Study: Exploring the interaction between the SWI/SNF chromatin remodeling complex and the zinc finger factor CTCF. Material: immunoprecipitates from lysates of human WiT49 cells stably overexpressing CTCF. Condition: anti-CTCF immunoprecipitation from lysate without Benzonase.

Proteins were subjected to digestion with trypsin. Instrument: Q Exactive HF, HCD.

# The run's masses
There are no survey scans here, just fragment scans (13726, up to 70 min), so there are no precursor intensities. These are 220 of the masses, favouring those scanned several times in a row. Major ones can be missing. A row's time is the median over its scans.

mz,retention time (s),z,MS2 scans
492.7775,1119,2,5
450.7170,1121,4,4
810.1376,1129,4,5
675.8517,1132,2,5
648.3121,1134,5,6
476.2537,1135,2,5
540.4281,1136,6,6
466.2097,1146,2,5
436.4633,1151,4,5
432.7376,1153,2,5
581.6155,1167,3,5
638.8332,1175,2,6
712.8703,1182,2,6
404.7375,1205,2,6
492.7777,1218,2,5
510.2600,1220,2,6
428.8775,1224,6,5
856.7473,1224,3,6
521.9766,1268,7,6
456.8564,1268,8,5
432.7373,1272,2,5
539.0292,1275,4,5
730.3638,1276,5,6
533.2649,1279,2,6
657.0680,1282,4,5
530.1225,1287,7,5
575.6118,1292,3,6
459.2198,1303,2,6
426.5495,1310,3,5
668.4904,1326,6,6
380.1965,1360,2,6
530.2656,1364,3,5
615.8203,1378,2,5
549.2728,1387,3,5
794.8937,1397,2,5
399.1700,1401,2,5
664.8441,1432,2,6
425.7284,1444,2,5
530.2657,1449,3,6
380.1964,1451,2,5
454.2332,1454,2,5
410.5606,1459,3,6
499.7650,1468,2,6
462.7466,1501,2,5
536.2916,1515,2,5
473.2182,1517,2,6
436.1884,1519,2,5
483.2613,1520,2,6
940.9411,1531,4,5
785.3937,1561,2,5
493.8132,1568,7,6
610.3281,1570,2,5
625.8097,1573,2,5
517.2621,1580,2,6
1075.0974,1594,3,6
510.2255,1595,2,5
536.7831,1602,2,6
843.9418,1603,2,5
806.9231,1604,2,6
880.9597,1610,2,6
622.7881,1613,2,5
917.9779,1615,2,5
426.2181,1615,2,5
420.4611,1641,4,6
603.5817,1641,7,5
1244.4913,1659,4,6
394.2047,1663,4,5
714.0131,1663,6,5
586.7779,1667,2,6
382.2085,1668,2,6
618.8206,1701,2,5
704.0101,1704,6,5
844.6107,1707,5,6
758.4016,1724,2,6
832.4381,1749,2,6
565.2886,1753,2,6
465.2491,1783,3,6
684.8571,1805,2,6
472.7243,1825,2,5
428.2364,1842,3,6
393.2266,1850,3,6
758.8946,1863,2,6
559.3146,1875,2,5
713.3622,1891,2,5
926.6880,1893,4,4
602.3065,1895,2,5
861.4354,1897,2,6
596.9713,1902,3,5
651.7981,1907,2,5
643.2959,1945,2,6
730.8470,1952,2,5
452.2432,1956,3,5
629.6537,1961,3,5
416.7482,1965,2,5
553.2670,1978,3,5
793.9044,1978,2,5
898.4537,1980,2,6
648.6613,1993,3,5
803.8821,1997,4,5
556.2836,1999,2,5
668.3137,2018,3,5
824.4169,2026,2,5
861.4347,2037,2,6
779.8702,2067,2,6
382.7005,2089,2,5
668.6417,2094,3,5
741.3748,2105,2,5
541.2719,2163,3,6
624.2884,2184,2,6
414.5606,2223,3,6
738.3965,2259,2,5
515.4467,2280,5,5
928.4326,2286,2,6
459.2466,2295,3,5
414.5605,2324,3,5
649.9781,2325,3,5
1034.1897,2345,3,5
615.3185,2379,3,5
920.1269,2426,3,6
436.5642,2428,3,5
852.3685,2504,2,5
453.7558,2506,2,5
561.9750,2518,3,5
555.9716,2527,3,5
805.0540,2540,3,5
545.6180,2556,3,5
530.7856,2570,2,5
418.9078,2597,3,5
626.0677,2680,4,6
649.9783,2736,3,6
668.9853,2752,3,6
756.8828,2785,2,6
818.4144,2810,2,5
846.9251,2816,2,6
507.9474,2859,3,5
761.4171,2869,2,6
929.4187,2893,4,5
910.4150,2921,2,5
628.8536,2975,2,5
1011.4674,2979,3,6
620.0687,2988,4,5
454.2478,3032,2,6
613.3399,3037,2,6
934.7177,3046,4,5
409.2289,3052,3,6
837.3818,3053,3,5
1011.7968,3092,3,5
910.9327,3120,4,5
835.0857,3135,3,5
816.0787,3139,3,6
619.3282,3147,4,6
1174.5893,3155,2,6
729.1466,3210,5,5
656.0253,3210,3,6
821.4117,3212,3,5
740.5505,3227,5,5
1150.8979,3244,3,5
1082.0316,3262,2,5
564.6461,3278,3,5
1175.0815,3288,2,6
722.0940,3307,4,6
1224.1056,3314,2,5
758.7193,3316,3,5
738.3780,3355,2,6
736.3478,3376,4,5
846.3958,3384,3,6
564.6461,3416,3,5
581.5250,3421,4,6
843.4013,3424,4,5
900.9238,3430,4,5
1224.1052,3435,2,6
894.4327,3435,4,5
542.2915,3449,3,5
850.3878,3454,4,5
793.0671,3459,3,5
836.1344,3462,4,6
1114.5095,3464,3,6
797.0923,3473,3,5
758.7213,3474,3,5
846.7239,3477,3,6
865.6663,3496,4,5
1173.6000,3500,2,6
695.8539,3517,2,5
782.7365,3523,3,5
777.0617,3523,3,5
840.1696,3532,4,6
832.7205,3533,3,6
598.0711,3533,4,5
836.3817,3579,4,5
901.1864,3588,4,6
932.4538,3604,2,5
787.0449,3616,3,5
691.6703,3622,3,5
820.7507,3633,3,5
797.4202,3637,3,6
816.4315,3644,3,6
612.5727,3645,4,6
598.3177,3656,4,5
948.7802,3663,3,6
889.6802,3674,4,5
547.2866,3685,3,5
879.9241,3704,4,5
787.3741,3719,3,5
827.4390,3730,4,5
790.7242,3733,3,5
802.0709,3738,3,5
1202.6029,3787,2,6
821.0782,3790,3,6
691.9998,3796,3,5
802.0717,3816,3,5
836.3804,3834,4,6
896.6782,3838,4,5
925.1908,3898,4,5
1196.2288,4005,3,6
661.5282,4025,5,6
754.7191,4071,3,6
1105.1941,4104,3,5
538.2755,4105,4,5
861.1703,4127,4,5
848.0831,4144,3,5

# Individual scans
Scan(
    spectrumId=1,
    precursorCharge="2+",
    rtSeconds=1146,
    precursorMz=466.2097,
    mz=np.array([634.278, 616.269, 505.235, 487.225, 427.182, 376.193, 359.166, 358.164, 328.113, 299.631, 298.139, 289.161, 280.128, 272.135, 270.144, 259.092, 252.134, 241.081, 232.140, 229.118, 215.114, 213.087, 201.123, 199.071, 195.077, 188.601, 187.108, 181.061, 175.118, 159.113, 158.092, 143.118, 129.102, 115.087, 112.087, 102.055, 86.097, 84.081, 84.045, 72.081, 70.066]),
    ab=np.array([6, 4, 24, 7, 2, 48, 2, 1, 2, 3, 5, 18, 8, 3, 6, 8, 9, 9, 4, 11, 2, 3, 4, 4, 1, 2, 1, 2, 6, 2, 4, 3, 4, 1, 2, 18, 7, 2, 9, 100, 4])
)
Peak identities: [(72.08, "imm(V)"), (84.05, "a1"), (102.06, "imm(E)"), (112.09, "imm(R-NH3)"), (158.09, "y1-NH3"), (159.11, "int SV-CO"), (175.12, "y1"), (181.06, "b2-H2O"), (187.11, "int SV"), (188.60, "y4²⁺"), (199.07, "b2"), (201.12, "int VE-CO"), (215.11, "y2-NH3"), (229.12, "int VE"), (232.14, "y2"), (241.08, "int EE-H2O"), (259.09, "int EE"), (270.14, "a3"), (272.14, "y3-NH3"), (280.13, "b3-H2O"), (289.16, "y3"), (298.14, "b3"), (359.17, "y4-NH3"), (376.19, "y4"), (427.18, "b4"), (487.23, "y5-H2O"), (505.24, "y5"), (616.27, "y6-H2O"), (634.28, "y6")]
Ranked matches:
  (pyro)-QSVEESGGR: high, 99%

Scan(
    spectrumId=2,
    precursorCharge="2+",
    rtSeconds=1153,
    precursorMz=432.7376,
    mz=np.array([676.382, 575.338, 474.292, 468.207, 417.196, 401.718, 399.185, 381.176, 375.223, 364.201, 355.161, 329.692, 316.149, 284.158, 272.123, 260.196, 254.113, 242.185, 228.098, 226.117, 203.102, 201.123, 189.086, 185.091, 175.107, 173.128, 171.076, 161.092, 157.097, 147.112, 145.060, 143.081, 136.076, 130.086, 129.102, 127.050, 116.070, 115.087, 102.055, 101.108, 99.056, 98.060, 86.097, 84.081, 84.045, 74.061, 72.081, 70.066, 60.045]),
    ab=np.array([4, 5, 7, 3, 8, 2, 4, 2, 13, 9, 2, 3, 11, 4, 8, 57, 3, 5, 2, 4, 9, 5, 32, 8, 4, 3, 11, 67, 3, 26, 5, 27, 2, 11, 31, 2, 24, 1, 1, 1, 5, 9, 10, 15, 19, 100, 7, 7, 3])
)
Peak identities: [(60.05, "imm(S)"), (72.08, "imm(V)"), (74.06, "a1"), (84.08, "imm(K-NH3)"), (86.10, "imm(L/I)"), (101.11, "imm(K)"), (129.10, "y1-H2O"), (130.09, "y1-NH3"), (147.11, "y1"), (161.09, "a2"), (171.08, "b2-H2O"), (173.13, "int TV-CO"), (175.11, "int TT-CO"), (185.09, "int TT-H2O"), (189.09, "b2"), (201.12, "int TV"), (203.10, "int TT"), (242.19, "y2-H2O"), (260.20, "y2"), (272.12, "b3-H2O"), (316.15, "int TVD"), (329.69, "y6-H2O²⁺"), (375.22, "y3"), (417.20, "int TTVD"), (474.29, "y4"), (575.34, "y5"), (676.38, "y6")]
Ranked matches:
  TSTTVDLK: high, 99%

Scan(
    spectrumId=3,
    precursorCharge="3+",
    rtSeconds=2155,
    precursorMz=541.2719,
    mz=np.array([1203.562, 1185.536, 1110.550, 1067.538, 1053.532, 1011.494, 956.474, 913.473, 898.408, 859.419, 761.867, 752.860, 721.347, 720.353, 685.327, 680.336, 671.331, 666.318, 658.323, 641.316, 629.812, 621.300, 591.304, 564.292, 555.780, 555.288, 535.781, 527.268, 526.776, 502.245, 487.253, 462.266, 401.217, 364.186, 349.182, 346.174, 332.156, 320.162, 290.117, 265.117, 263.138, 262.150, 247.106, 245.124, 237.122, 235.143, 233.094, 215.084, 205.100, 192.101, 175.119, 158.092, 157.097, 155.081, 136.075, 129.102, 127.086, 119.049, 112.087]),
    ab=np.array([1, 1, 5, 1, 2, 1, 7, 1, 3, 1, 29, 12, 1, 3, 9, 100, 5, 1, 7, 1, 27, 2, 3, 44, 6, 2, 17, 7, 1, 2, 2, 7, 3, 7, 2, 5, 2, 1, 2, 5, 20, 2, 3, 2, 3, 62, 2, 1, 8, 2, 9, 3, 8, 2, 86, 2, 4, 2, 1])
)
Peak identities: [(112.09, "imm(R-NH3)"), (127.09, "int GP-CO"), (136.08, "imm(Y)"), (155.08, "int GP"), (158.09, "y1-NH3"), (175.12, "y1"), (205.10, "int TM-CO"), (215.08, "int TM-H2O"), (233.09, "int TM"), (235.14, "a2"), (237.12, "int YT-CO"), (247.11, "int YT-H2O"), (262.15, "y2"), (263.14, "b2"), (265.12, "int YT"), (290.12, "int TMG"), (332.16, "y3-NH3"), (346.17, "b3-H2O"), (349.18, "y3"), (364.19, "b3"), (462.27, "y4"), (487.25, "y8²⁺"), (526.78, "y9-H2O²⁺"), (527.27, "y9-NH3²⁺"), (535.78, "y9²⁺"), (555.29, "y10-H2O²⁺"), (555.78, "y10-NH3²⁺"), (564.29, "y10²⁺"), (591.30, "y5"), (621.30, "y11-NH3²⁺"), (629.81, "y11²⁺"), (671.33, "y12-H2O²⁺"), (680.34, "y12²⁺"), (720.35, "y6"), (752.86, "y13-H2O²⁺"), (761.87, "y13²⁺"), (859.42, "y7-NH3"), (956.47, "y8-NH3"), (1053.53, "y9-NH3"), (1110.55, "y10-NH3")]
Ranked matches:
  VYTMGPPREELSSR: high, 99%

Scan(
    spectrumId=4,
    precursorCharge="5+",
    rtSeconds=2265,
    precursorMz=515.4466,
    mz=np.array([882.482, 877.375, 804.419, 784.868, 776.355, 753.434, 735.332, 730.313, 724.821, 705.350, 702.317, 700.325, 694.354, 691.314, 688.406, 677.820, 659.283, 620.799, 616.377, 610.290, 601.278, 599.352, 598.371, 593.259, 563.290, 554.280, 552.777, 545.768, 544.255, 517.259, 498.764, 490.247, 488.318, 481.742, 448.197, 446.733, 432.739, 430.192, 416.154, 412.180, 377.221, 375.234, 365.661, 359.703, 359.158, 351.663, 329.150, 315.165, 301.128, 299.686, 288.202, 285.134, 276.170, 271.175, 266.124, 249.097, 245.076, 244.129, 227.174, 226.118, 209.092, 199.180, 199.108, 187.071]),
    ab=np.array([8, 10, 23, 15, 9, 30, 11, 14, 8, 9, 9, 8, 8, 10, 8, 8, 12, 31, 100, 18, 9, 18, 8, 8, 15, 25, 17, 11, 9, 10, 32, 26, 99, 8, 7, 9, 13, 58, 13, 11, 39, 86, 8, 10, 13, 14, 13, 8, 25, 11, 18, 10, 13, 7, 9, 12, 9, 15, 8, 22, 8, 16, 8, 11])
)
Peak identities: [(187.07, "b2"), (244.13, "int DK"), (245.08, "int DE"), (266.12, "int HQ"), (271.18, "y2-NH3"), (276.17, "int FK"), (285.13, "int HF"), (288.20, "y2"), (299.69, "y5-H2O²⁺"), (301.13, "int YH"), (315.17, "b3"), (359.16, "int DKD"), (365.66, "b6²⁺"), (375.23, "y3"), (377.22, "y6²⁺"), (412.18, "b4-H2O"), (416.15, "int DYH"), (430.19, "b4"), (432.74, "y7-H2O²⁺"), (448.20, "int YHF"), (488.32, "y4"), (490.25, "y8-NH3²⁺"), (498.76, "y8²⁺"), (552.78, "b9²⁺"), (554.28, "y9-H2O²⁺"), (563.29, "y9²⁺"), (593.26, "b5"), (598.37, "y5-H2O"), (599.35, "y5-NH3"), (610.29, "b10²⁺"), (616.38, "y5"), (620.80, "y10²⁺"), (677.82, "y11²⁺"), (702.32, "a6"), (724.82, "b12²⁺"), (730.31, "b6"), (735.33, "y12²⁺"), (753.43, "y6"), (776.36, "y13-NH3²⁺"), (784.87, "y13²⁺"), (877.38, "b7"), (882.48, "y7")]
Ranked matches:
  ADKDYHFKVDNDENEHQLSLR: high, 99%
From: Nucleophosmin (NPM1, P06748)

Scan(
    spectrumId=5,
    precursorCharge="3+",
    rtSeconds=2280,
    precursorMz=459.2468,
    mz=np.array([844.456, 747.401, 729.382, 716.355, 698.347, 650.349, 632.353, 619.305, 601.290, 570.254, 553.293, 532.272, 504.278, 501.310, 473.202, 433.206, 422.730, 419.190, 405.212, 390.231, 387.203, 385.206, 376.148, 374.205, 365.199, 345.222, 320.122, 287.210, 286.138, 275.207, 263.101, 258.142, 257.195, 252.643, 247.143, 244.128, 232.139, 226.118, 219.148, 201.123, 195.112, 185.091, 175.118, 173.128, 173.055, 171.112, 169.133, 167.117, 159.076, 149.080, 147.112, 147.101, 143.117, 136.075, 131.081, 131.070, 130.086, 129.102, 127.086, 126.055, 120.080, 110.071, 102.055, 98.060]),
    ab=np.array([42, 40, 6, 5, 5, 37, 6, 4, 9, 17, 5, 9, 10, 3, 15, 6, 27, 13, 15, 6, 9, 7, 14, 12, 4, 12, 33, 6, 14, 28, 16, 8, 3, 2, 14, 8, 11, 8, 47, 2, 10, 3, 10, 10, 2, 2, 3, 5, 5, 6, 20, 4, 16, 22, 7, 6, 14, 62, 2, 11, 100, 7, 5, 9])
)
Peak identities: [(120.08, "imm(F)"), (129.10, "y1-H2O"), (130.09, "y1-NH3"), (136.08, "imm(Y)"), (143.12, "int GI-CO"), (147.11, "y1"), (167.12, "int PP-CO"), (171.11, "int GI"), (173.06, "int DG"), (195.11, "int PP"), (219.15, "a2"), (244.13, "int DK"), (247.14, "b2"), (257.20, "y2-H2O"), (263.10, "int FD"), (275.21, "y2"), (286.14, "int DGI"), (320.12, "int FDG"), (365.20, "y6-H2O²⁺"), (374.21, "y6²⁺"), (376.15, "int PYD"), (390.23, "y3"), (419.19, "b4"), (422.73, "y7²⁺"), (433.21, "int FDGI"), (473.20, "int PPYD"), (504.28, "a5"), (532.27, "b5"), (553.29, "y4"), (570.25, "int PPPYD"), (650.35, "y5"), (698.35, "int PPPYDK"), (729.38, "y6-H2O"), (747.40, "y6"), (844.46, "y7")]
Ranked matches:
  VFDGIPPPYDKK: high, 99%
From: Large ribosomal subunit protein uL13 (RPL13A, P40429) (or a close relative)

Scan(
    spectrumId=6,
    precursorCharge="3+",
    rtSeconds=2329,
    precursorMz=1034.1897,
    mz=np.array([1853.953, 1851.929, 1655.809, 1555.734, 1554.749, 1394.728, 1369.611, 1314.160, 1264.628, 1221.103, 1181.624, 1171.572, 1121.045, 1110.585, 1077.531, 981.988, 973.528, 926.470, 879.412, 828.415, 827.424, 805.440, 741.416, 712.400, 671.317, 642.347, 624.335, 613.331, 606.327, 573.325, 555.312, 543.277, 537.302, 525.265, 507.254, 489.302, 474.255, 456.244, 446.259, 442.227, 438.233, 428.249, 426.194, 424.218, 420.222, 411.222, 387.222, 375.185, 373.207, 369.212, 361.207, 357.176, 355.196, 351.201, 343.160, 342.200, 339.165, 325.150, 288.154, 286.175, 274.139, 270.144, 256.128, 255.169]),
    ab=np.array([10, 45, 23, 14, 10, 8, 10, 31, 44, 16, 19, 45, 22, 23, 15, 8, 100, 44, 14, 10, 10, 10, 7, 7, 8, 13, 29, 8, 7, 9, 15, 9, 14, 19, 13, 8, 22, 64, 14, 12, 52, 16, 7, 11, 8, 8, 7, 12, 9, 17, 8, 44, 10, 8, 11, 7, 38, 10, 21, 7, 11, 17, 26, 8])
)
Peak identities: [(256.13, "int SSV-H2O"), (270.14, "b3-H2O"), (274.14, "int SSV"), (286.18, "int SVV"), (288.15, "b3"), (357.18, "b4-H2O"), (361.21, "y3"), (373.21, "int SSVV"), (375.19, "b4"), (387.22, "int LSSV"), (446.26, "a5"), (456.24, "b5-H2O"), (474.26, "b5"), (489.30, "y4"), (555.31, "b6-H2O"), (573.33, "b6"), (613.33, "int PATNTK"), (642.35, "b7-H2O"), (671.32, "int PVTC(cam)NV"), (741.42, "b8-H2O"), (805.44, "y7"), (828.42, "y15²⁺"), (926.47, "y17²⁺"), (973.53, "y9"), (981.99, "y18-NH3²⁺"), (1077.53, "y20²⁺"), (1110.59, "y10"), (1121.05, "y21²⁺"), (1171.57, "y22²⁺"), (1181.62, "y11"), (1221.10, "y23²⁺"), (1264.63, "y24²⁺"), (1314.16, "y25²⁺"), (1394.73, "y13"), (1655.81, "y15"), (1851.93, "y17")]
Ranked matches:
  SLSSVVSVTSSSQPVTC(cam)NVAHPATNTKVDK: high, 99%

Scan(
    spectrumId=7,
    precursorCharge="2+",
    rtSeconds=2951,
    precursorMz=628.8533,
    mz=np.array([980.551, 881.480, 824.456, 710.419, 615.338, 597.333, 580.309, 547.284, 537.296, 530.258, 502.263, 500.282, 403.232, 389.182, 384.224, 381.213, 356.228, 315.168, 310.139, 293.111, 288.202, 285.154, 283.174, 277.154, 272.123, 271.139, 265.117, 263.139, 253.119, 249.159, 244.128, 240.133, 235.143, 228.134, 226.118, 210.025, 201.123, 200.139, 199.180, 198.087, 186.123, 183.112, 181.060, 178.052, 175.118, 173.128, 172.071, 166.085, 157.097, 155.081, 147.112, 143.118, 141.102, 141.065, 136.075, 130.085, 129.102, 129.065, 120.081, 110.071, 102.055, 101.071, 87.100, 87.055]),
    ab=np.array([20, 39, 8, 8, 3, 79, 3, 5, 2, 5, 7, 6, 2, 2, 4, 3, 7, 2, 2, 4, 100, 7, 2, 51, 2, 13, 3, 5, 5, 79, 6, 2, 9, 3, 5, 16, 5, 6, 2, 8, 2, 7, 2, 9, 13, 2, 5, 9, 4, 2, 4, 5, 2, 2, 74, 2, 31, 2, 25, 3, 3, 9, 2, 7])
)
Peak identities: [(87.06, "imm(N)"), (129.10, "int VG-CO"), (136.08, "imm(Y)"), (157.10, "int VG"), (172.07, "int GN"), (175.12, "y1"), (200.14, "int NL-CO"), (228.13, "int NL"), (235.14, "int YV-CO"), (249.16, "a2"), (263.14, "int YV"), (271.14, "int VGN"), (277.15, "b2"), (285.15, "int GNL"), (288.20, "y2"), (310.14, "int PPD"), (384.22, "int VGNL"), (403.23, "y3"), (500.28, "y4"), (530.26, "b5-NH3"), (547.28, "b5"), (580.31, "y5-NH3"), (597.33, "y5"), (710.42, "y6"), (824.46, "y7"), (881.48, "y8"), (980.55, "y9")]
Ranked matches:
  IYVGNLPPDIR: high, 99%
From: Serine/arginine-rich splicing factor 1 (SRSF1, Q07955)

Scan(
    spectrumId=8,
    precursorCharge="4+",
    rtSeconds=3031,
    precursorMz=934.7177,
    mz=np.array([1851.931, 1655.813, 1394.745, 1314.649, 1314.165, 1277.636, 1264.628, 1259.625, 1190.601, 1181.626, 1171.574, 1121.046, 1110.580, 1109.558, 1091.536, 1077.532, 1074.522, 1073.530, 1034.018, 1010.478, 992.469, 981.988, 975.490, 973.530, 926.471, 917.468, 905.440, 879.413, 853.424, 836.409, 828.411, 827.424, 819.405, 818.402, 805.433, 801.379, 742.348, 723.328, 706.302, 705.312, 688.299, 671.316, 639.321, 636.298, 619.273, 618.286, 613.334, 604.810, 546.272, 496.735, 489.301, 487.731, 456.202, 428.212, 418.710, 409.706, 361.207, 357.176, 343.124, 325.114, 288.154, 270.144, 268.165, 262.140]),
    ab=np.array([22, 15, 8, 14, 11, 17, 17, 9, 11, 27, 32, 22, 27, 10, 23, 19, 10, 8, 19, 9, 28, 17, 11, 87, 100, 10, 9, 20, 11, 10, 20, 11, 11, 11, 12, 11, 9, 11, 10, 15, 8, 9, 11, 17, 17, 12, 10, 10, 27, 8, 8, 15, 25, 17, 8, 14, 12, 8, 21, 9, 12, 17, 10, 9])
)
Relative to scan 6, the neutral mass is about 635.29 Da heavier. Recurring here: scan 6's y15²⁺, y17, y17²⁺, y20²⁺, y21²⁺, y22²⁺, y24²⁺ and y25²⁺. Shifted by that mass: that scan's b4 to 1010.48 (b10 here), b5 to 1109.56 (b11 here).
Peak identities: [(262.14, "y2"), (270.14, "int PAT"), (288.15, "int SLS"), (343.12, "b4-NH3"), (361.21, "y3"), (456.20, "b5-NH3"), (489.30, "y4"), (618.29, "b6-H2O"), (619.27, "b6-NH3"), (636.30, "b6"), (671.32, "int PVTC(cam)NV"), (705.31, "b7-H2O"), (706.30, "b7-NH3"), (723.33, "b7"), (805.43, "y7"), (818.40, "b8-H2O"), (819.41, "b8-H2O+i"), (828.41, "y15²⁺"), (836.41, "b8"), (905.44, "b9-H2O"), (917.47, "y17-H2O²⁺"), (926.47, "y17²⁺"), (973.53, "y9"), (981.99, "y18-NH3²⁺"), (992.47, "b10-H2O"), (1010.48, "b10"), (1034.02, "y19²⁺"), (1077.53, "y20²⁺"), (1091.54, "b11-H2O"), (1109.56, "b11"), (1110.58, "y10"), (1121.05, "y21²⁺"), (1171.57, "y22²⁺"), (1181.63, "y11"), (1190.60, "b12-H2O"), (1264.63, "y24²⁺"), (1277.64, "b13-H2O"), (1314.17, "y25²⁺"), (1394.75, "y13"), (1655.81, "y15"), (1851.93, "y17")]
Ranked matches:
  QSSGLYSLSSVVSVTSSSQPVTC(cam)NVAHPATNTKVDK: high, 99%

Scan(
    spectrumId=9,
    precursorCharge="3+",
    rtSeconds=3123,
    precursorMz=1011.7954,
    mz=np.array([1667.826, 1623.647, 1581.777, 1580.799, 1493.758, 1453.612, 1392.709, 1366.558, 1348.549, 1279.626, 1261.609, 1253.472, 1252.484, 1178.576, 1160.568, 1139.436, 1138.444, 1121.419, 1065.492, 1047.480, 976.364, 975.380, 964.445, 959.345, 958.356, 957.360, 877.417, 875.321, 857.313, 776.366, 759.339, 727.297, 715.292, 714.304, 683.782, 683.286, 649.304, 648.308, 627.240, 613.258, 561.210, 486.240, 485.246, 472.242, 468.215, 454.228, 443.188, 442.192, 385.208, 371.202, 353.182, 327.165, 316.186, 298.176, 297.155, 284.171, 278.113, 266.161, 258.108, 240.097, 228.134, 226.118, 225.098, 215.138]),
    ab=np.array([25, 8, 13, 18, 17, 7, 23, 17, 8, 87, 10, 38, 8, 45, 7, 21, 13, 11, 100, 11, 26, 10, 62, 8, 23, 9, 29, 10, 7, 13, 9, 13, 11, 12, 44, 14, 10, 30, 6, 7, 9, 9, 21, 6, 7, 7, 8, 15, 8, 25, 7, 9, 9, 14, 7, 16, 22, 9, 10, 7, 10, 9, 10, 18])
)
Peak identities: [(215.14, "int TL"), (225.10, "int SH"), (226.12, "int PQ"), (228.13, "int NL"), (266.16, "y2-H2O"), (278.11, "int YN"), (284.17, "y2"), (298.18, "int TLT-H2O"), (316.19, "int TLT"), (327.17, "b3"), (371.20, "y3"), (442.19, "b4"), (468.22, "y4-NH3"), (485.25, "y4"), (648.31, "y5"), (715.29, "b7"), (759.34, "y6-NH3"), (776.37, "y6"), (857.31, "b8-H2O"), (875.32, "b8"), (877.42, "y7"), (958.36, "b9-H2O"), (959.35, "b9-NH3"), (964.45, "y8"), (976.36, "b9"), (1047.48, "y9-H2O"), (1065.49, "y9"), (1121.42, "b10-H2O"), (1139.44, "b10"), (1160.57, "y10-H2O"), (1178.58, "y10"), (1253.47, "b11"), (1261.61, "y11-H2O"), (1279.63, "y11"), (1348.55, "b12-H2O"), (1366.56, "b12"), (1392.71, "y12"), (1493.76, "y13"), (1580.80, "y14"), (1623.65, "b15-H2O"), (1667.83, "y15")]
Ranked matches:
  TPQN(deam)SADC(cam)TYNLSSTLTLTSTQYNSHK: fairly high, 85%
  PTQN(deam)SADC(cam)TYNLSSTLTLTSTQYNSHK: very low, 10%

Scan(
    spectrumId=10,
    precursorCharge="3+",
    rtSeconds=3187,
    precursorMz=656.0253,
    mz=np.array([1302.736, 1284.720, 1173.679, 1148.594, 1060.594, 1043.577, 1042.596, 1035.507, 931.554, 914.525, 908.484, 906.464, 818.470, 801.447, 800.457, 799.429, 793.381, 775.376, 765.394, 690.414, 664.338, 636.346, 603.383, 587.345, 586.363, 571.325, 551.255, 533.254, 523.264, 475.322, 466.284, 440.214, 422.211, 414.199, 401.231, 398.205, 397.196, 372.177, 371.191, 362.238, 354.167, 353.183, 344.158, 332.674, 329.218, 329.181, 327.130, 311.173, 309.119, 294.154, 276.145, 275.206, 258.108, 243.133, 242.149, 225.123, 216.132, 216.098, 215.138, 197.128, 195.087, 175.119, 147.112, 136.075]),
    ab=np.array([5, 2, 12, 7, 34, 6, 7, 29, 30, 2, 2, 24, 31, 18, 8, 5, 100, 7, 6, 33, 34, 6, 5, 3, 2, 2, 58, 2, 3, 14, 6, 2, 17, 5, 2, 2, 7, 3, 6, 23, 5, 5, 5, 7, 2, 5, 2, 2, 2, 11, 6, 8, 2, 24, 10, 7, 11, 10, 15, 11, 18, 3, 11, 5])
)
Peak identities: [(147.11, "y1"), (195.09, "b2"), (215.14, "int EL-CO"), (216.10, "int QS"), (216.13, "int SK"), (225.12, "int EL-H2O"), (242.15, "int LQ"), (243.13, "int EL"), (258.11, "int QE"), (275.21, "y2"), (276.15, "b3-H2O"), (294.15, "b3"), (311.17, "int LQS-H2O"), (329.18, "int LQS"), (329.22, "int LSK"), (332.67, "b6²⁺"), (344.16, "int QSQ"), (353.18, "int QEL-H2O"), (354.17, "int ELE-H2O"), (362.24, "y3"), (371.19, "int QEL"), (372.18, "int ELE"), (397.20, "b7²⁺"), (401.23, "y7-NH3²⁺"), (414.20, "int GVQE"), (422.21, "b4"), (466.28, "y8²⁺"), (475.32, "y4"), (523.26, "a5"), (551.26, "b5"), (587.35, "y10²⁺"), (603.38, "y5"), (636.35, "a6"), (664.34, "b6"), (690.41, "y6"), (775.38, "b7-H2O"), (793.38, "b7"), (800.46, "y7-H2O"), (801.45, "y7-NH3"), (818.47, "y7"), (906.46, "b8"), (914.53, "y8-NH3"), (931.55, "y8"), (1035.51, "b9"), (1042.60, "y9-H2O"), (1043.58, "y9-NH3"), (1060.59, "y9"), (1148.59, "b10"), (1173.68, "y10"), (1284.72, "y11-H2O"), (1302.74, "y11")]
Ranked matches:
  HGVQELEIELQSQLSKK: high, 99%
From: Keratin, type I cytoskeletal 9 (KRT9, P35527) (or a close relative), a common contaminant

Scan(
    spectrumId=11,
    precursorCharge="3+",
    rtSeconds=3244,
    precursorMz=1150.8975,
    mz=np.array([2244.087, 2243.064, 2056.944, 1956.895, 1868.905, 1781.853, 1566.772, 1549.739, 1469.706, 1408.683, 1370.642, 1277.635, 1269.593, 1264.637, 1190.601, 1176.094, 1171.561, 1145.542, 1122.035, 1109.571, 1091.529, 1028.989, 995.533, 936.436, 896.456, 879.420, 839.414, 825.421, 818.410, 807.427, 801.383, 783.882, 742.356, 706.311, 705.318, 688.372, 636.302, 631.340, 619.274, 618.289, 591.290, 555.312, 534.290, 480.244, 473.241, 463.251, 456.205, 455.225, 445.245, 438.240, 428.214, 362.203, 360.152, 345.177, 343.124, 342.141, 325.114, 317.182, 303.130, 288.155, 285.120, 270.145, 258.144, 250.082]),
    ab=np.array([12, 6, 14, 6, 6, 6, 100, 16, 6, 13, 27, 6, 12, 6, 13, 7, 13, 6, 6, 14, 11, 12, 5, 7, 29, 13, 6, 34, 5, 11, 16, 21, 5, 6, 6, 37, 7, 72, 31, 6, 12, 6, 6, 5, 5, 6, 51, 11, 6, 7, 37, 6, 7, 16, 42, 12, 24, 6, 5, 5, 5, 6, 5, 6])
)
Against scan 8, this peptide measures about 285.17 Da lighter. The peaks in common include scan 8's b6. Shifted by that mass: that scan's y10 to 825.42 (y7 here), y11 to 896.46 (y8 here), y13 to 1109.57 (y10 here), y15 to 1370.64 (y12 here), y17 to 1566.77 (y14 here).
Peak identities: [(258.14, "int SGL"), (270.15, "int PAT"), (285.12, "b3-H2O"), (288.16, "int SLS"), (303.13, "b3"), (342.14, "b4-H2O"), (343.12, "b4-NH3"), (345.18, "y3-NH3"), (360.15, "b4"), (362.20, "y3"), (445.25, "y4-H2O"), (455.23, "b5-H2O"), (456.21, "b5-NH3"), (463.25, "y4"), (473.24, "b5"), (534.29, "y5"), (618.29, "b6-H2O"), (619.27, "b6-NH3"), (631.34, "y6"), (636.30, "b6"), (705.32, "b7-H2O"), (706.31, "b7-NH3"), (783.88, "y14²⁺"), (807.43, "y7-H2O"), (818.41, "b8-H2O"), (825.42, "y7"), (839.41, "y15-NH3²⁺"), (879.42, "y8-NH3"), (896.46, "y8"), (995.53, "y9"), (1028.99, "y19²⁺"), (1091.53, "b11-H2O"), (1109.57, "y10"), (1122.04, "y21²⁺"), (1171.56, "y22²⁺"), (1190.60, "b12-H2O"), (1264.64, "y24²⁺"), (1269.59, "y11"), (1277.64, "b13-H2O"), (1370.64, "y12"), (1469.71, "y13"), (1549.74, "y14-NH3"), (1566.77, "y14"), (1781.85, "y16"), (1868.91, "y17"), (2056.94, "y19"), (2243.06, "y21")]
Ranked matches:
  QSSGLYSLSSVVSVTSSSQPVTC(cam)NVAH(cam)PATNTK: medium, 75%

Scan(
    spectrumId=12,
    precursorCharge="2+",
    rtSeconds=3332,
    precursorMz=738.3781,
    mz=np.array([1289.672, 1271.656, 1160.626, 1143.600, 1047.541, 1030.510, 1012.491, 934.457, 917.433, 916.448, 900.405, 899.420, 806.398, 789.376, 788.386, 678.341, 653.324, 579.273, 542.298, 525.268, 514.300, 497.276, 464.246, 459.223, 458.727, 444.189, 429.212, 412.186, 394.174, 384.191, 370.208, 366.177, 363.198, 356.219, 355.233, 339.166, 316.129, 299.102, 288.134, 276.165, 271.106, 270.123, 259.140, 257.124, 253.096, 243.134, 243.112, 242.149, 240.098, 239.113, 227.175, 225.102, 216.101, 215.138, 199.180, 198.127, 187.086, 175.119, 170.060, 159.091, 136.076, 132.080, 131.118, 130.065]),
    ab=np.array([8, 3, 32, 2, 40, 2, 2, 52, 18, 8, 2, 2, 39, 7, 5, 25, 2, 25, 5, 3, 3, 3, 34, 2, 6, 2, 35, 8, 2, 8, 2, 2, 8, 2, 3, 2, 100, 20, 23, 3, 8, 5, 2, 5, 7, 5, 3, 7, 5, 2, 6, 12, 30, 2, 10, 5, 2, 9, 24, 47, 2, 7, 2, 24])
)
Peak identities: [(159.09, "imm(W)"), (175.12, "y1"), (199.18, "int LL-CO"), (215.14, "int EL-CO"), (227.18, "int LL"), (242.15, "int LQ"), (243.13, "int EL"), (257.12, "int QQ"), (259.14, "y2-NH3"), (276.17, "y2"), (288.13, "a2"), (316.13, "b2"), (355.23, "int LLQ"), (356.22, "int ELL"), (363.20, "y3"), (370.21, "int LQQ"), (429.21, "b3"), (458.73, "y8-H2O²⁺"), (459.22, "y8-NH3²⁺"), (464.25, "y4"), (514.30, "a4"), (542.30, "b4"), (579.27, "y5"), (653.32, "b5-NH3"), (678.34, "y6"), (788.39, "y7-H2O"), (789.38, "y7-NH3"), (806.40, "y7"), (916.45, "y8-H2O"), (917.43, "y8-NH3"), (934.46, "y8"), (1030.51, "y9-NH3"), (1047.54, "y9"), (1143.60, "y10-NH3"), (1160.63, "y10"), (1271.66, "y11-H2O"), (1289.67, "y11")]
Ranked matches:
  WELLQQVDTSTR: high, 99%
From: Keratin, type II cytoskeletal 1 (KRT1, P04264) (or a close relative), a common contaminant

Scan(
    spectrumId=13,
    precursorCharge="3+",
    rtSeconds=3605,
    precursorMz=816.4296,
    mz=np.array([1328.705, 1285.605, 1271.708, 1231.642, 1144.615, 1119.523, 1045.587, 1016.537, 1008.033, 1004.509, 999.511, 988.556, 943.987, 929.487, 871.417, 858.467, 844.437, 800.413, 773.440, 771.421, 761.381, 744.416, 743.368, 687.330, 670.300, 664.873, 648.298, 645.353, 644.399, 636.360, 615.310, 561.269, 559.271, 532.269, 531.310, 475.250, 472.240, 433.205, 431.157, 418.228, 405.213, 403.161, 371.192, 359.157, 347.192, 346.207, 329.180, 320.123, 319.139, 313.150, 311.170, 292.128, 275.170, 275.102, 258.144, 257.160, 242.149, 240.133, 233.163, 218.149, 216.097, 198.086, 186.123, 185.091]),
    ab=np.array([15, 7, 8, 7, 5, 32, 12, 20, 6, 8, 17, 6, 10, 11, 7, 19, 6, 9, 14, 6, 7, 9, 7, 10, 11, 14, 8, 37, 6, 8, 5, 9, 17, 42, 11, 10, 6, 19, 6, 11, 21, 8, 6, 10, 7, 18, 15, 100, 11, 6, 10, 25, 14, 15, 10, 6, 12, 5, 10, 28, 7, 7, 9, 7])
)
Peak identities: [(218.15, "y2"), (319.14, "b3"), (329.18, "y3-H2O"), (347.19, "y3"), (371.19, "int PSVS"), (418.23, "y4"), (531.31, "y5"), (636.36, "y12²⁺"), (644.40, "y6"), (743.37, "b7-NH3"), (773.44, "y7"), (844.44, "y15²⁺"), (988.56, "y9"), (999.51, "y18-H2O²⁺"), (1271.71, "y12")]
Ranked matches:
  NGFIQSLK(cm)DDPSVSKEILAEAK: low, 40%
From: Immunoglobulin G-binding protein A (spa, P38507, Staphylococcus aureus), a common contaminant, if the peptide is right

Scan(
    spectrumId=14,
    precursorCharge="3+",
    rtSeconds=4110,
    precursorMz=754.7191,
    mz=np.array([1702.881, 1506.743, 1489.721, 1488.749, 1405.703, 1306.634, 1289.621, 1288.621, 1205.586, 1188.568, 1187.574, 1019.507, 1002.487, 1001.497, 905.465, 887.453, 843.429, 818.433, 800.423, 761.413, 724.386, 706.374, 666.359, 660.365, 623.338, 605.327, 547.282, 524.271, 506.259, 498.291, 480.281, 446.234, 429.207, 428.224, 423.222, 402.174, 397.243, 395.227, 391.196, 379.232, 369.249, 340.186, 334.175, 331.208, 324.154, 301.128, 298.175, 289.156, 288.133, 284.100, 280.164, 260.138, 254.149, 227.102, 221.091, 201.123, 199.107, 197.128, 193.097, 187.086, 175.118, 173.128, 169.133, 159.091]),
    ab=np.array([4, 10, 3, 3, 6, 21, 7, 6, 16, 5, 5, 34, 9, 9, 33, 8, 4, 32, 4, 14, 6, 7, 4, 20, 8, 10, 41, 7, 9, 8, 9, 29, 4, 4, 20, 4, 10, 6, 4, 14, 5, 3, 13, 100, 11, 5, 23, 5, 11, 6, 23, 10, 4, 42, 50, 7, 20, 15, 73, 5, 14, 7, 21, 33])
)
Peak identities: [(159.09, "imm(W)"), (169.13, "int PV-CO"), (173.13, "int VT-CO"), (175.12, "y1"), (193.10, "a2"), (197.13, "int PV"), (199.11, "int PE-CO"), (201.12, "int VT"), (221.09, "b2"), (227.10, "int PE"), (260.14, "int TW-CO"), (280.16, "int PVT-H2O"), (288.13, "int TW"), (298.18, "int PVT"), (301.13, "int WN"), (324.15, "int PEP"), (331.21, "y3"), (334.18, "b3"), (340.19, "int LPE"), (397.24, "int PVTV"), (402.17, "int TWN"), (423.22, "int PEPV"), (428.22, "y4-H2O"), (429.21, "y4-NH3"), (446.23, "y4"), (498.29, "int PVTVT"), (524.27, "int PEPVT"), (547.28, "y5"), (623.34, "int PEPVTV"), (660.37, "y6"), (761.41, "y7"), (800.42, "y8-H2O"), (818.43, "y8"), (843.43, "y16-NH3²⁺"), (887.45, "y9-H2O"), (905.47, "y9"), (1001.50, "y10-H2O"), (1002.49, "y10-NH3"), (1019.51, "y10"), (1187.57, "y11-H2O"), (1188.57, "y11-NH3"), (1205.59, "y11"), (1288.62, "y12-H2O"), (1289.62, "y12-H2O+i"), (1306.63, "y12"), (1405.70, "y13"), (1488.75, "y14-H2O"), (1489.72, "y14-NH3"), (1506.74, "y14"), (1702.88, "y16")]
Ranked matches:
  GYLPEPVTVTWNSGTLTN(deam)GVR: high, 99%

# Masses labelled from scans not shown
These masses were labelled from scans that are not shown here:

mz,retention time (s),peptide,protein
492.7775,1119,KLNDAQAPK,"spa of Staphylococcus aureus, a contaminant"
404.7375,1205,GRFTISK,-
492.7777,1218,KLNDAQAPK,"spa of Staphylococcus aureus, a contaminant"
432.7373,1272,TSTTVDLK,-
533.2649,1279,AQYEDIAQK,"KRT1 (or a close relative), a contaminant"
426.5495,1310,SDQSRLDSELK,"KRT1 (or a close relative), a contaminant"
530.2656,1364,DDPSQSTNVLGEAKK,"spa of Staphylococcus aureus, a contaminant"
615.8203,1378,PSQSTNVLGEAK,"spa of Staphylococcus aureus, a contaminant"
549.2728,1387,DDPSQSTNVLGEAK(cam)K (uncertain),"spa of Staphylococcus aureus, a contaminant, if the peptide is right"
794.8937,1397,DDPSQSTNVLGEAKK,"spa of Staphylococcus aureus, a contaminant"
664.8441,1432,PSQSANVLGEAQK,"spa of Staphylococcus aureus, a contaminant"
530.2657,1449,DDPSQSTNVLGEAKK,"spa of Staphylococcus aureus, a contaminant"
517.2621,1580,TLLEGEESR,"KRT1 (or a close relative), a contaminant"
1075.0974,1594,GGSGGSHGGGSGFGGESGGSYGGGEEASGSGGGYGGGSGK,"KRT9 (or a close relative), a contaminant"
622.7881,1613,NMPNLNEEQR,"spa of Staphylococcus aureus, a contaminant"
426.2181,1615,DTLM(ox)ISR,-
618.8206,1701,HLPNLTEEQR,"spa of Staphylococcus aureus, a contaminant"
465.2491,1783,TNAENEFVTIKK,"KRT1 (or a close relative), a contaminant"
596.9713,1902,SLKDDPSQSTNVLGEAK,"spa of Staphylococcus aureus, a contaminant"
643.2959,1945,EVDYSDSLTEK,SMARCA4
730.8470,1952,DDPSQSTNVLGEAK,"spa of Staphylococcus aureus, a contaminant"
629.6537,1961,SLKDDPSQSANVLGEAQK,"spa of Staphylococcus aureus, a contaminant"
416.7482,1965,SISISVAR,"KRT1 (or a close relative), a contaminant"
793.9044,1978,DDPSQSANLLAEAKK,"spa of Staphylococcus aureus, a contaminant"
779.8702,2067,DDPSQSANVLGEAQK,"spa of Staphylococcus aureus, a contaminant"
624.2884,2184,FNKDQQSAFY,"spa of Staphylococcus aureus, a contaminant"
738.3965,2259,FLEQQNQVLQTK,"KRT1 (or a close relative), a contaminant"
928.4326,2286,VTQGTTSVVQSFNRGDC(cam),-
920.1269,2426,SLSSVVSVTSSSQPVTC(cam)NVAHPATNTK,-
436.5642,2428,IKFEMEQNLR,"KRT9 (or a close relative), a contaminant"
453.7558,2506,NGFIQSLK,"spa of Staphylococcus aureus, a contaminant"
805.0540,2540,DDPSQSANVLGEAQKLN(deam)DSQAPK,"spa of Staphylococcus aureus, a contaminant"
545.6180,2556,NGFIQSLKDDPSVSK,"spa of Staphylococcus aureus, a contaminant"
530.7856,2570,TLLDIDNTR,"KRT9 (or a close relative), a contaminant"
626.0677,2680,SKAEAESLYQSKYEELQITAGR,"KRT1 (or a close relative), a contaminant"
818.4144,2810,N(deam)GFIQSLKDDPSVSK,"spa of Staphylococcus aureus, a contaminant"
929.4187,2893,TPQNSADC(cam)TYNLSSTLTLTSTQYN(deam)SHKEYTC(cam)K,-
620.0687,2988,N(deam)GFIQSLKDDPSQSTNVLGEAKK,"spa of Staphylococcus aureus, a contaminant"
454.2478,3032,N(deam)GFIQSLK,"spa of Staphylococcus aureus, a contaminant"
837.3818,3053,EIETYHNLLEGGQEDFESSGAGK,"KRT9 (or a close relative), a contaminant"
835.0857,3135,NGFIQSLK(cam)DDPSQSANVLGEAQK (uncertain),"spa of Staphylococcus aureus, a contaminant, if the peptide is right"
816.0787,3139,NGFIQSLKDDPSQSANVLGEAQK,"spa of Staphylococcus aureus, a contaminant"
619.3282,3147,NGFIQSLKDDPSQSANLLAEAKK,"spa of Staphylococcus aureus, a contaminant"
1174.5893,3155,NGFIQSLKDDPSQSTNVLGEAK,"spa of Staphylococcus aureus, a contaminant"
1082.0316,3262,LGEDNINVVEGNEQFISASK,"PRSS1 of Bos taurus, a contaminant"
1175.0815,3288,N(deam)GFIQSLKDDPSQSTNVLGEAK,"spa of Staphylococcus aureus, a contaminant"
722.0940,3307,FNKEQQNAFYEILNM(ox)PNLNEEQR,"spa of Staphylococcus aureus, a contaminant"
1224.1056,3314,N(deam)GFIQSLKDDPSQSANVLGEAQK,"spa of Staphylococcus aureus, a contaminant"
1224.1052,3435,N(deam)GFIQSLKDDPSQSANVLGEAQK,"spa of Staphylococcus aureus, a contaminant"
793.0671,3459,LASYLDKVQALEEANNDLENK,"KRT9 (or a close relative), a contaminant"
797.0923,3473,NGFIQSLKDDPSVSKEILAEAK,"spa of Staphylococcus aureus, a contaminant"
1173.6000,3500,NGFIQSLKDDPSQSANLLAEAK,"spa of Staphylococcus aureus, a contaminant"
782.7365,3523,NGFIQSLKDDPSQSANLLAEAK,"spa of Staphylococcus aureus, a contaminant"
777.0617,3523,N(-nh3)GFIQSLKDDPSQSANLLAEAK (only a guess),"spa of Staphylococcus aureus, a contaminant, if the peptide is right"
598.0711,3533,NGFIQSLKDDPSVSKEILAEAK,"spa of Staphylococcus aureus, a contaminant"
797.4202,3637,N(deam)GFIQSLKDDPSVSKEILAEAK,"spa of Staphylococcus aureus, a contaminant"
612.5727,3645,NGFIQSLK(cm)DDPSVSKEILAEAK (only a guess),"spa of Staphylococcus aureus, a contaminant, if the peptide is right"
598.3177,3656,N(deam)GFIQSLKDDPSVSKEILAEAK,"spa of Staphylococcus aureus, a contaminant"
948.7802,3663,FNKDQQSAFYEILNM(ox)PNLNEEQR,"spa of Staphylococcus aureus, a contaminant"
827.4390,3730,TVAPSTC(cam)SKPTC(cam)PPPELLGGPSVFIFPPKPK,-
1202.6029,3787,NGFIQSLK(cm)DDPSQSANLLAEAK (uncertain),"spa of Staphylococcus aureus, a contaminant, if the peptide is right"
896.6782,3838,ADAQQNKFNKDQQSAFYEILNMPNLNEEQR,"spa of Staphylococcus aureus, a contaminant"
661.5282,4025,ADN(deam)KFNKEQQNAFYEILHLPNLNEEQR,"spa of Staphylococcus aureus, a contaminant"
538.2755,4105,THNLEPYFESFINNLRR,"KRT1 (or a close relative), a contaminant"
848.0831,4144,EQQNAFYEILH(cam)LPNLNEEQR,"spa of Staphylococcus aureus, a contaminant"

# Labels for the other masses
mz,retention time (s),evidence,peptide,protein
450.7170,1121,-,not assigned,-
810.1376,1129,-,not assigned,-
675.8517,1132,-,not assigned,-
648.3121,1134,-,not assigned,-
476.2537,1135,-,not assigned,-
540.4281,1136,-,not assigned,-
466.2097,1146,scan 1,(pyro)-QSVEESGGR,-
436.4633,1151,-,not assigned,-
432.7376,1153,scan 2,TSTTVDLK,-
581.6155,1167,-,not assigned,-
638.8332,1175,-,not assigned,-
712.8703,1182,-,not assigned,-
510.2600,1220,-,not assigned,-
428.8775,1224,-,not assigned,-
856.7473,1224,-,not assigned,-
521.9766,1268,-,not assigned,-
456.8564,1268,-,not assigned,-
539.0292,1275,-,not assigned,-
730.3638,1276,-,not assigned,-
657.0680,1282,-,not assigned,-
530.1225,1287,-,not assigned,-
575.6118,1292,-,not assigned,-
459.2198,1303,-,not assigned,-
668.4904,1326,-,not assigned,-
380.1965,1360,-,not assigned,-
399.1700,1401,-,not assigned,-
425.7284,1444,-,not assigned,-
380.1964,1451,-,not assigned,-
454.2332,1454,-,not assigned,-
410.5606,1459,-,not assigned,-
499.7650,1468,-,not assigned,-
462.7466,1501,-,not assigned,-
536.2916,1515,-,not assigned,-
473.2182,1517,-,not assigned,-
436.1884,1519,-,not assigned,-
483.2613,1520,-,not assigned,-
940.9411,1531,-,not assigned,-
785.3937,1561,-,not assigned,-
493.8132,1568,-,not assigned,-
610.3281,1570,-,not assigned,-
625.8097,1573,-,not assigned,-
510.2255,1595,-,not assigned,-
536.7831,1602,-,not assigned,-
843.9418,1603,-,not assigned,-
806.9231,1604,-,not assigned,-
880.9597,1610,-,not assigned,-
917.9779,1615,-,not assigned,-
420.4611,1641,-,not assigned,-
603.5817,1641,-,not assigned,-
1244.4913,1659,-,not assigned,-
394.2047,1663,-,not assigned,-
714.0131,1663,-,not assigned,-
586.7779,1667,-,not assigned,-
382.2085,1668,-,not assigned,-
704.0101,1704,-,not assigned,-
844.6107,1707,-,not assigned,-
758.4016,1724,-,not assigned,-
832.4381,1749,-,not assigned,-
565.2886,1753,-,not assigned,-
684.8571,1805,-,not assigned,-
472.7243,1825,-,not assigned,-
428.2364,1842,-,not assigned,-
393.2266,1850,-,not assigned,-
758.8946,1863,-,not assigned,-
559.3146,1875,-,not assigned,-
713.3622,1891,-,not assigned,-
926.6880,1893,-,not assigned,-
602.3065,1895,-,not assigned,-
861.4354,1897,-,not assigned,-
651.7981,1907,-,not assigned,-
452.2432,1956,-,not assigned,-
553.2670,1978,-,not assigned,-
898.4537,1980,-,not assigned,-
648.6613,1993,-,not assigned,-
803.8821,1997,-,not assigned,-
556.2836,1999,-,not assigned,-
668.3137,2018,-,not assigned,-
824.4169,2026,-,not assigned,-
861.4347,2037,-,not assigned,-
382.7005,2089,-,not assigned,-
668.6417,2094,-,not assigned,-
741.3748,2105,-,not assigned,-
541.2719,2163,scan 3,VYTMGPPREELSSR,-
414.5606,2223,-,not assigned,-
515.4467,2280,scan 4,ADKDYHFKVDNDENEHQLSLR,NPM1
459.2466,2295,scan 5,VFDGIPPPYDKK,RPL13A (or a close relative)
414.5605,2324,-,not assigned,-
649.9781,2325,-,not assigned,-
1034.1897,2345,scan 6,SLSSVVSVTSSSQPVTC(cam)NVAHPATNTKVDK,-
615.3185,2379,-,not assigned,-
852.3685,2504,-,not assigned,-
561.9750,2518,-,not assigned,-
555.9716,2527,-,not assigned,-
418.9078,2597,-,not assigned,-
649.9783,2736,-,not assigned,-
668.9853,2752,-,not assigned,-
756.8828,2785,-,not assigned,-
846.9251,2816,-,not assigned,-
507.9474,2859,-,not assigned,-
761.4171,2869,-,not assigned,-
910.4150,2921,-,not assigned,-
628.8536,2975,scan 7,IYVGNLPPDIR,SRSF1
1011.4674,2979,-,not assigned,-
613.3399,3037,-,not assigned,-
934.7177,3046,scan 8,QSSGLYSLSSVVSVTSSSQPVTC(cam)NVAHPATNTKVDK,-
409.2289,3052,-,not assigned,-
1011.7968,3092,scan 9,TPQN(deam)SADC(cam)TYNLSSTLTLTSTQYNSHK,-
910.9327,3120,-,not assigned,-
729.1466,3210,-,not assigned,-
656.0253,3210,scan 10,HGVQELEIELQSQLSKK,"KRT9 (or a close relative), a contaminant"
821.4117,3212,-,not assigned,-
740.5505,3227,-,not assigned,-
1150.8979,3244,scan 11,QSSGLYSLSSVVSVTSSSQPVTC(cam)NVAH(cam)PATNTK (uncertain),-
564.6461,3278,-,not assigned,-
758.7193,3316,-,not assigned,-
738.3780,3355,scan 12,WELLQQVDTSTR,"KRT1 (or a close relative), a contaminant"
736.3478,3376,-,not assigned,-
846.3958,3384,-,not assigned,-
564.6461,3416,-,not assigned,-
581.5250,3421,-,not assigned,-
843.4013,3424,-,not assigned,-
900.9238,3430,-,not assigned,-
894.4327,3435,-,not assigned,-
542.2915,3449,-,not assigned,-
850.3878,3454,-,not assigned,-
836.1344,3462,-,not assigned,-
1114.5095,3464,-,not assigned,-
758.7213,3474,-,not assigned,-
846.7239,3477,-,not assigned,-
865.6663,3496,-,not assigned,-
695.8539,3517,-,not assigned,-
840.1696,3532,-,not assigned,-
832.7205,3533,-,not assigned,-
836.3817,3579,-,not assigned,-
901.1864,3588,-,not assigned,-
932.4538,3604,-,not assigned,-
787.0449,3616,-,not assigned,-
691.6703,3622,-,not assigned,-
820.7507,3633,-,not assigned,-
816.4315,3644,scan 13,NGFIQSLK(cm)DDPSVSKEILAEAK (only a guess),"spa of Staphylococcus aureus, a contaminant, if the peptide is right"
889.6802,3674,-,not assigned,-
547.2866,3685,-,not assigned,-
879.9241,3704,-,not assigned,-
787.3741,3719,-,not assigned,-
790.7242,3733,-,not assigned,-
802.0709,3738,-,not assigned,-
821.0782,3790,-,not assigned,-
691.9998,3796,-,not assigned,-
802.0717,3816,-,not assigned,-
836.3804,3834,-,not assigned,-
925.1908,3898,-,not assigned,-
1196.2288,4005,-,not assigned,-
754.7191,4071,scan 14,GYLPEPVTVTWNSGTLTN(deam)GVR,-
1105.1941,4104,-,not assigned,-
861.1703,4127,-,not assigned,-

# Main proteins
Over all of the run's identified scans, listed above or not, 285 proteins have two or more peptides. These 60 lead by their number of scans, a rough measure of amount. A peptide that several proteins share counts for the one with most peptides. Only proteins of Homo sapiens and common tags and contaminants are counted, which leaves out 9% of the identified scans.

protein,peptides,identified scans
"Immunoglobulin G-binding protein A (spa, P38507, Staphylococcus aureus), a common contaminant",121,958
"Keratin, type II cytoskeletal 1 (KRT1, P04264), a common contaminant",60,220
"Keratin, type I cytoskeletal 9 (KRT9, P35527), a common contaminant",47,151
"Myosin-9 (MYH9, P35579)",72,103
"Keratin, type I cytoskeletal 10 (KRT10, P13645), a common contaminant",36,99
"Serine protease 1 (PRSS1, P00760, Bos taurus), a common contaminant",30,92
"AT-rich interactive domain-containing protein 1A (ARID1A, O14497)",41,71
"SWI/SNF-related matrix-associated actin-dependent regulator of chromatin subfamily A member 4 (SMARCA4, P51532)",43,69
"Mediator of DNA damage checkpoint protein 1 (MDC1, Q14676)",42,68
"Actin, cytoplasmic 2 (ACTG1, P63261) (or a close relative)",18,52
"Polyadenylate-binding protein 1 (PABPC1, P11940)",31,50
"SWI/SNF complex subunit SMARCC1 (SMARCC1, Q92922)",26,43
"Keratin, type II cytoskeletal 2 epidermal (KRT2, P35908), a common contaminant",22,43
"Probable ATP-dependent RNA helicase DDX17 (DDX17, Q92841)",27,42
"Myosin-10 (MYH10, P35580)",36,39
"Large ribosomal subunit protein uL4 (RPL4, P36578)",24,38
"Protein enabled homolog (ENAH, Q8N8S7)",23,37
"Keratin, type I cytoskeletal 16 (KRT16, P08779), a common contaminant",24,35
"Microtubule-associated protein 1B (MAP1B, P46821)",30,31
"Tubulin alpha-1A chain (TUBA1A, Q71U36) (or a close relative)",13,30
"Keratin, type II cytoskeletal 6C (KRT6C, P48668) (or a close relative), a common contaminant",20,28
"Large ribosomal subunit protein eL8 (RPL7A, P62424)",17,28
"Nucleophosmin (NPM1, P06748)",6,26
"Zinc finger protein ubi-d4 (DPF2, Q92785)",16,25
"Nuclear receptor corepressor 2 (NCOR2, Q9Y618)",21,24
"Tubulin beta-4B chain (TUBB4B, P68371)",15,24
"SWI/SNF-related matrix-associated actin-dependent regulator of chromatin subfamily D member 1 (SMARCD1, Q96GM5)",15,24
"Transcriptional repressor CTCF (CTCF, P49711)",13,24
"Caprin-1 (CAPRIN1, Q14444)",10,24
"WD repeat-containing protein 47 (WDR47, O94967)",17,23
"Insulin-like growth factor 2 mRNA-binding protein 1 (IGF2BP1, Q9NZI8)",17,23
"Large ribosomal subunit protein uL30 (RPL7, P18124)",13,23
"SWI/SNF-related matrix-associated actin-dependent regulator of chromatin subfamily E member 1 (SMARCE1, Q969G3)",14,22
"Keratin, type II cytoskeletal 5 (KRT5, P13647), a common contaminant",14,21
"Keratin, type I cytoskeletal 14 (KRT14, P02533), a common contaminant",14,21
"Ras GTPase-activating protein-binding protein 2 (G3BP2, Q9UN86)",13,21
"Large ribosomal subunit protein eL6 (RPL6, Q02878)",10,21
"Serine/arginine-rich splicing factor 1 (SRSF1, Q07955)",12,20
"SWI/SNF complex subunit SMARCC2 (SMARCC2, Q8TAQ2)",16,19
"Nucleolin (NCL, P19338)",16,19
"Heat shock cognate 71 kDa protein (HSPA8, P11142)",14,18
"La-related protein 1 (LARP1, Q6PKG0)",14,18
"Large ribosomal subunit protein P2 (RPLP2, P05387)",8,18
"Heat shock protein HSP 90-beta (HSP90AB1, P08238)",16,17
"Large ribosomal subunit protein uL3 (RPL3, P39023)",13,17
"Endoplasmic reticulum chaperone BiP (HSPA5, P11021)",15,16
"SWI/SNF-related matrix-associated actin-dependent regulator of chromatin subfamily B member 1 (SMARCB1, Q12824)",12,16
"Small ribosomal subunit protein eS4, X isoform (RPS4X, P62701)",12,16
"Small ribosomal subunit protein eS1 (RPS3A, P61247)",12,16
"Elongation factor 1-alpha 1 (EEF1A1, P68104) (or a close relative)",11,16
"Serine/arginine-rich splicing factor 6 (SRSF6, Q13247)",9,16
"RNA-binding protein FXR1 (FXR1, P51114)",12,15
"Large ribosomal subunit protein uL2 (RPL8, P62917)",9,15
"Microtubule-associated protein RP/EB family member 2 (MAPRE2, Q15555)",12,14
"Helicase MOV-10 (MOV10, Q9HCE1)",12,14
"Myosin regulatory light chain 12A (MYL12A, P19105) (or a close relative)",9,14
"F-box-like/WD repeat-containing protein TBL1XR1 (TBL1XR1, Q9BZK7)",9,14
"Large ribosomal subunit protein uL13 (RPL13A, P40429)",8,14
"Large ribosomal subunit protein uL1 (RPL10A, P62906)",7,14
"Serine/arginine-rich splicing factor 3 (SRSF3, P84103)",6,14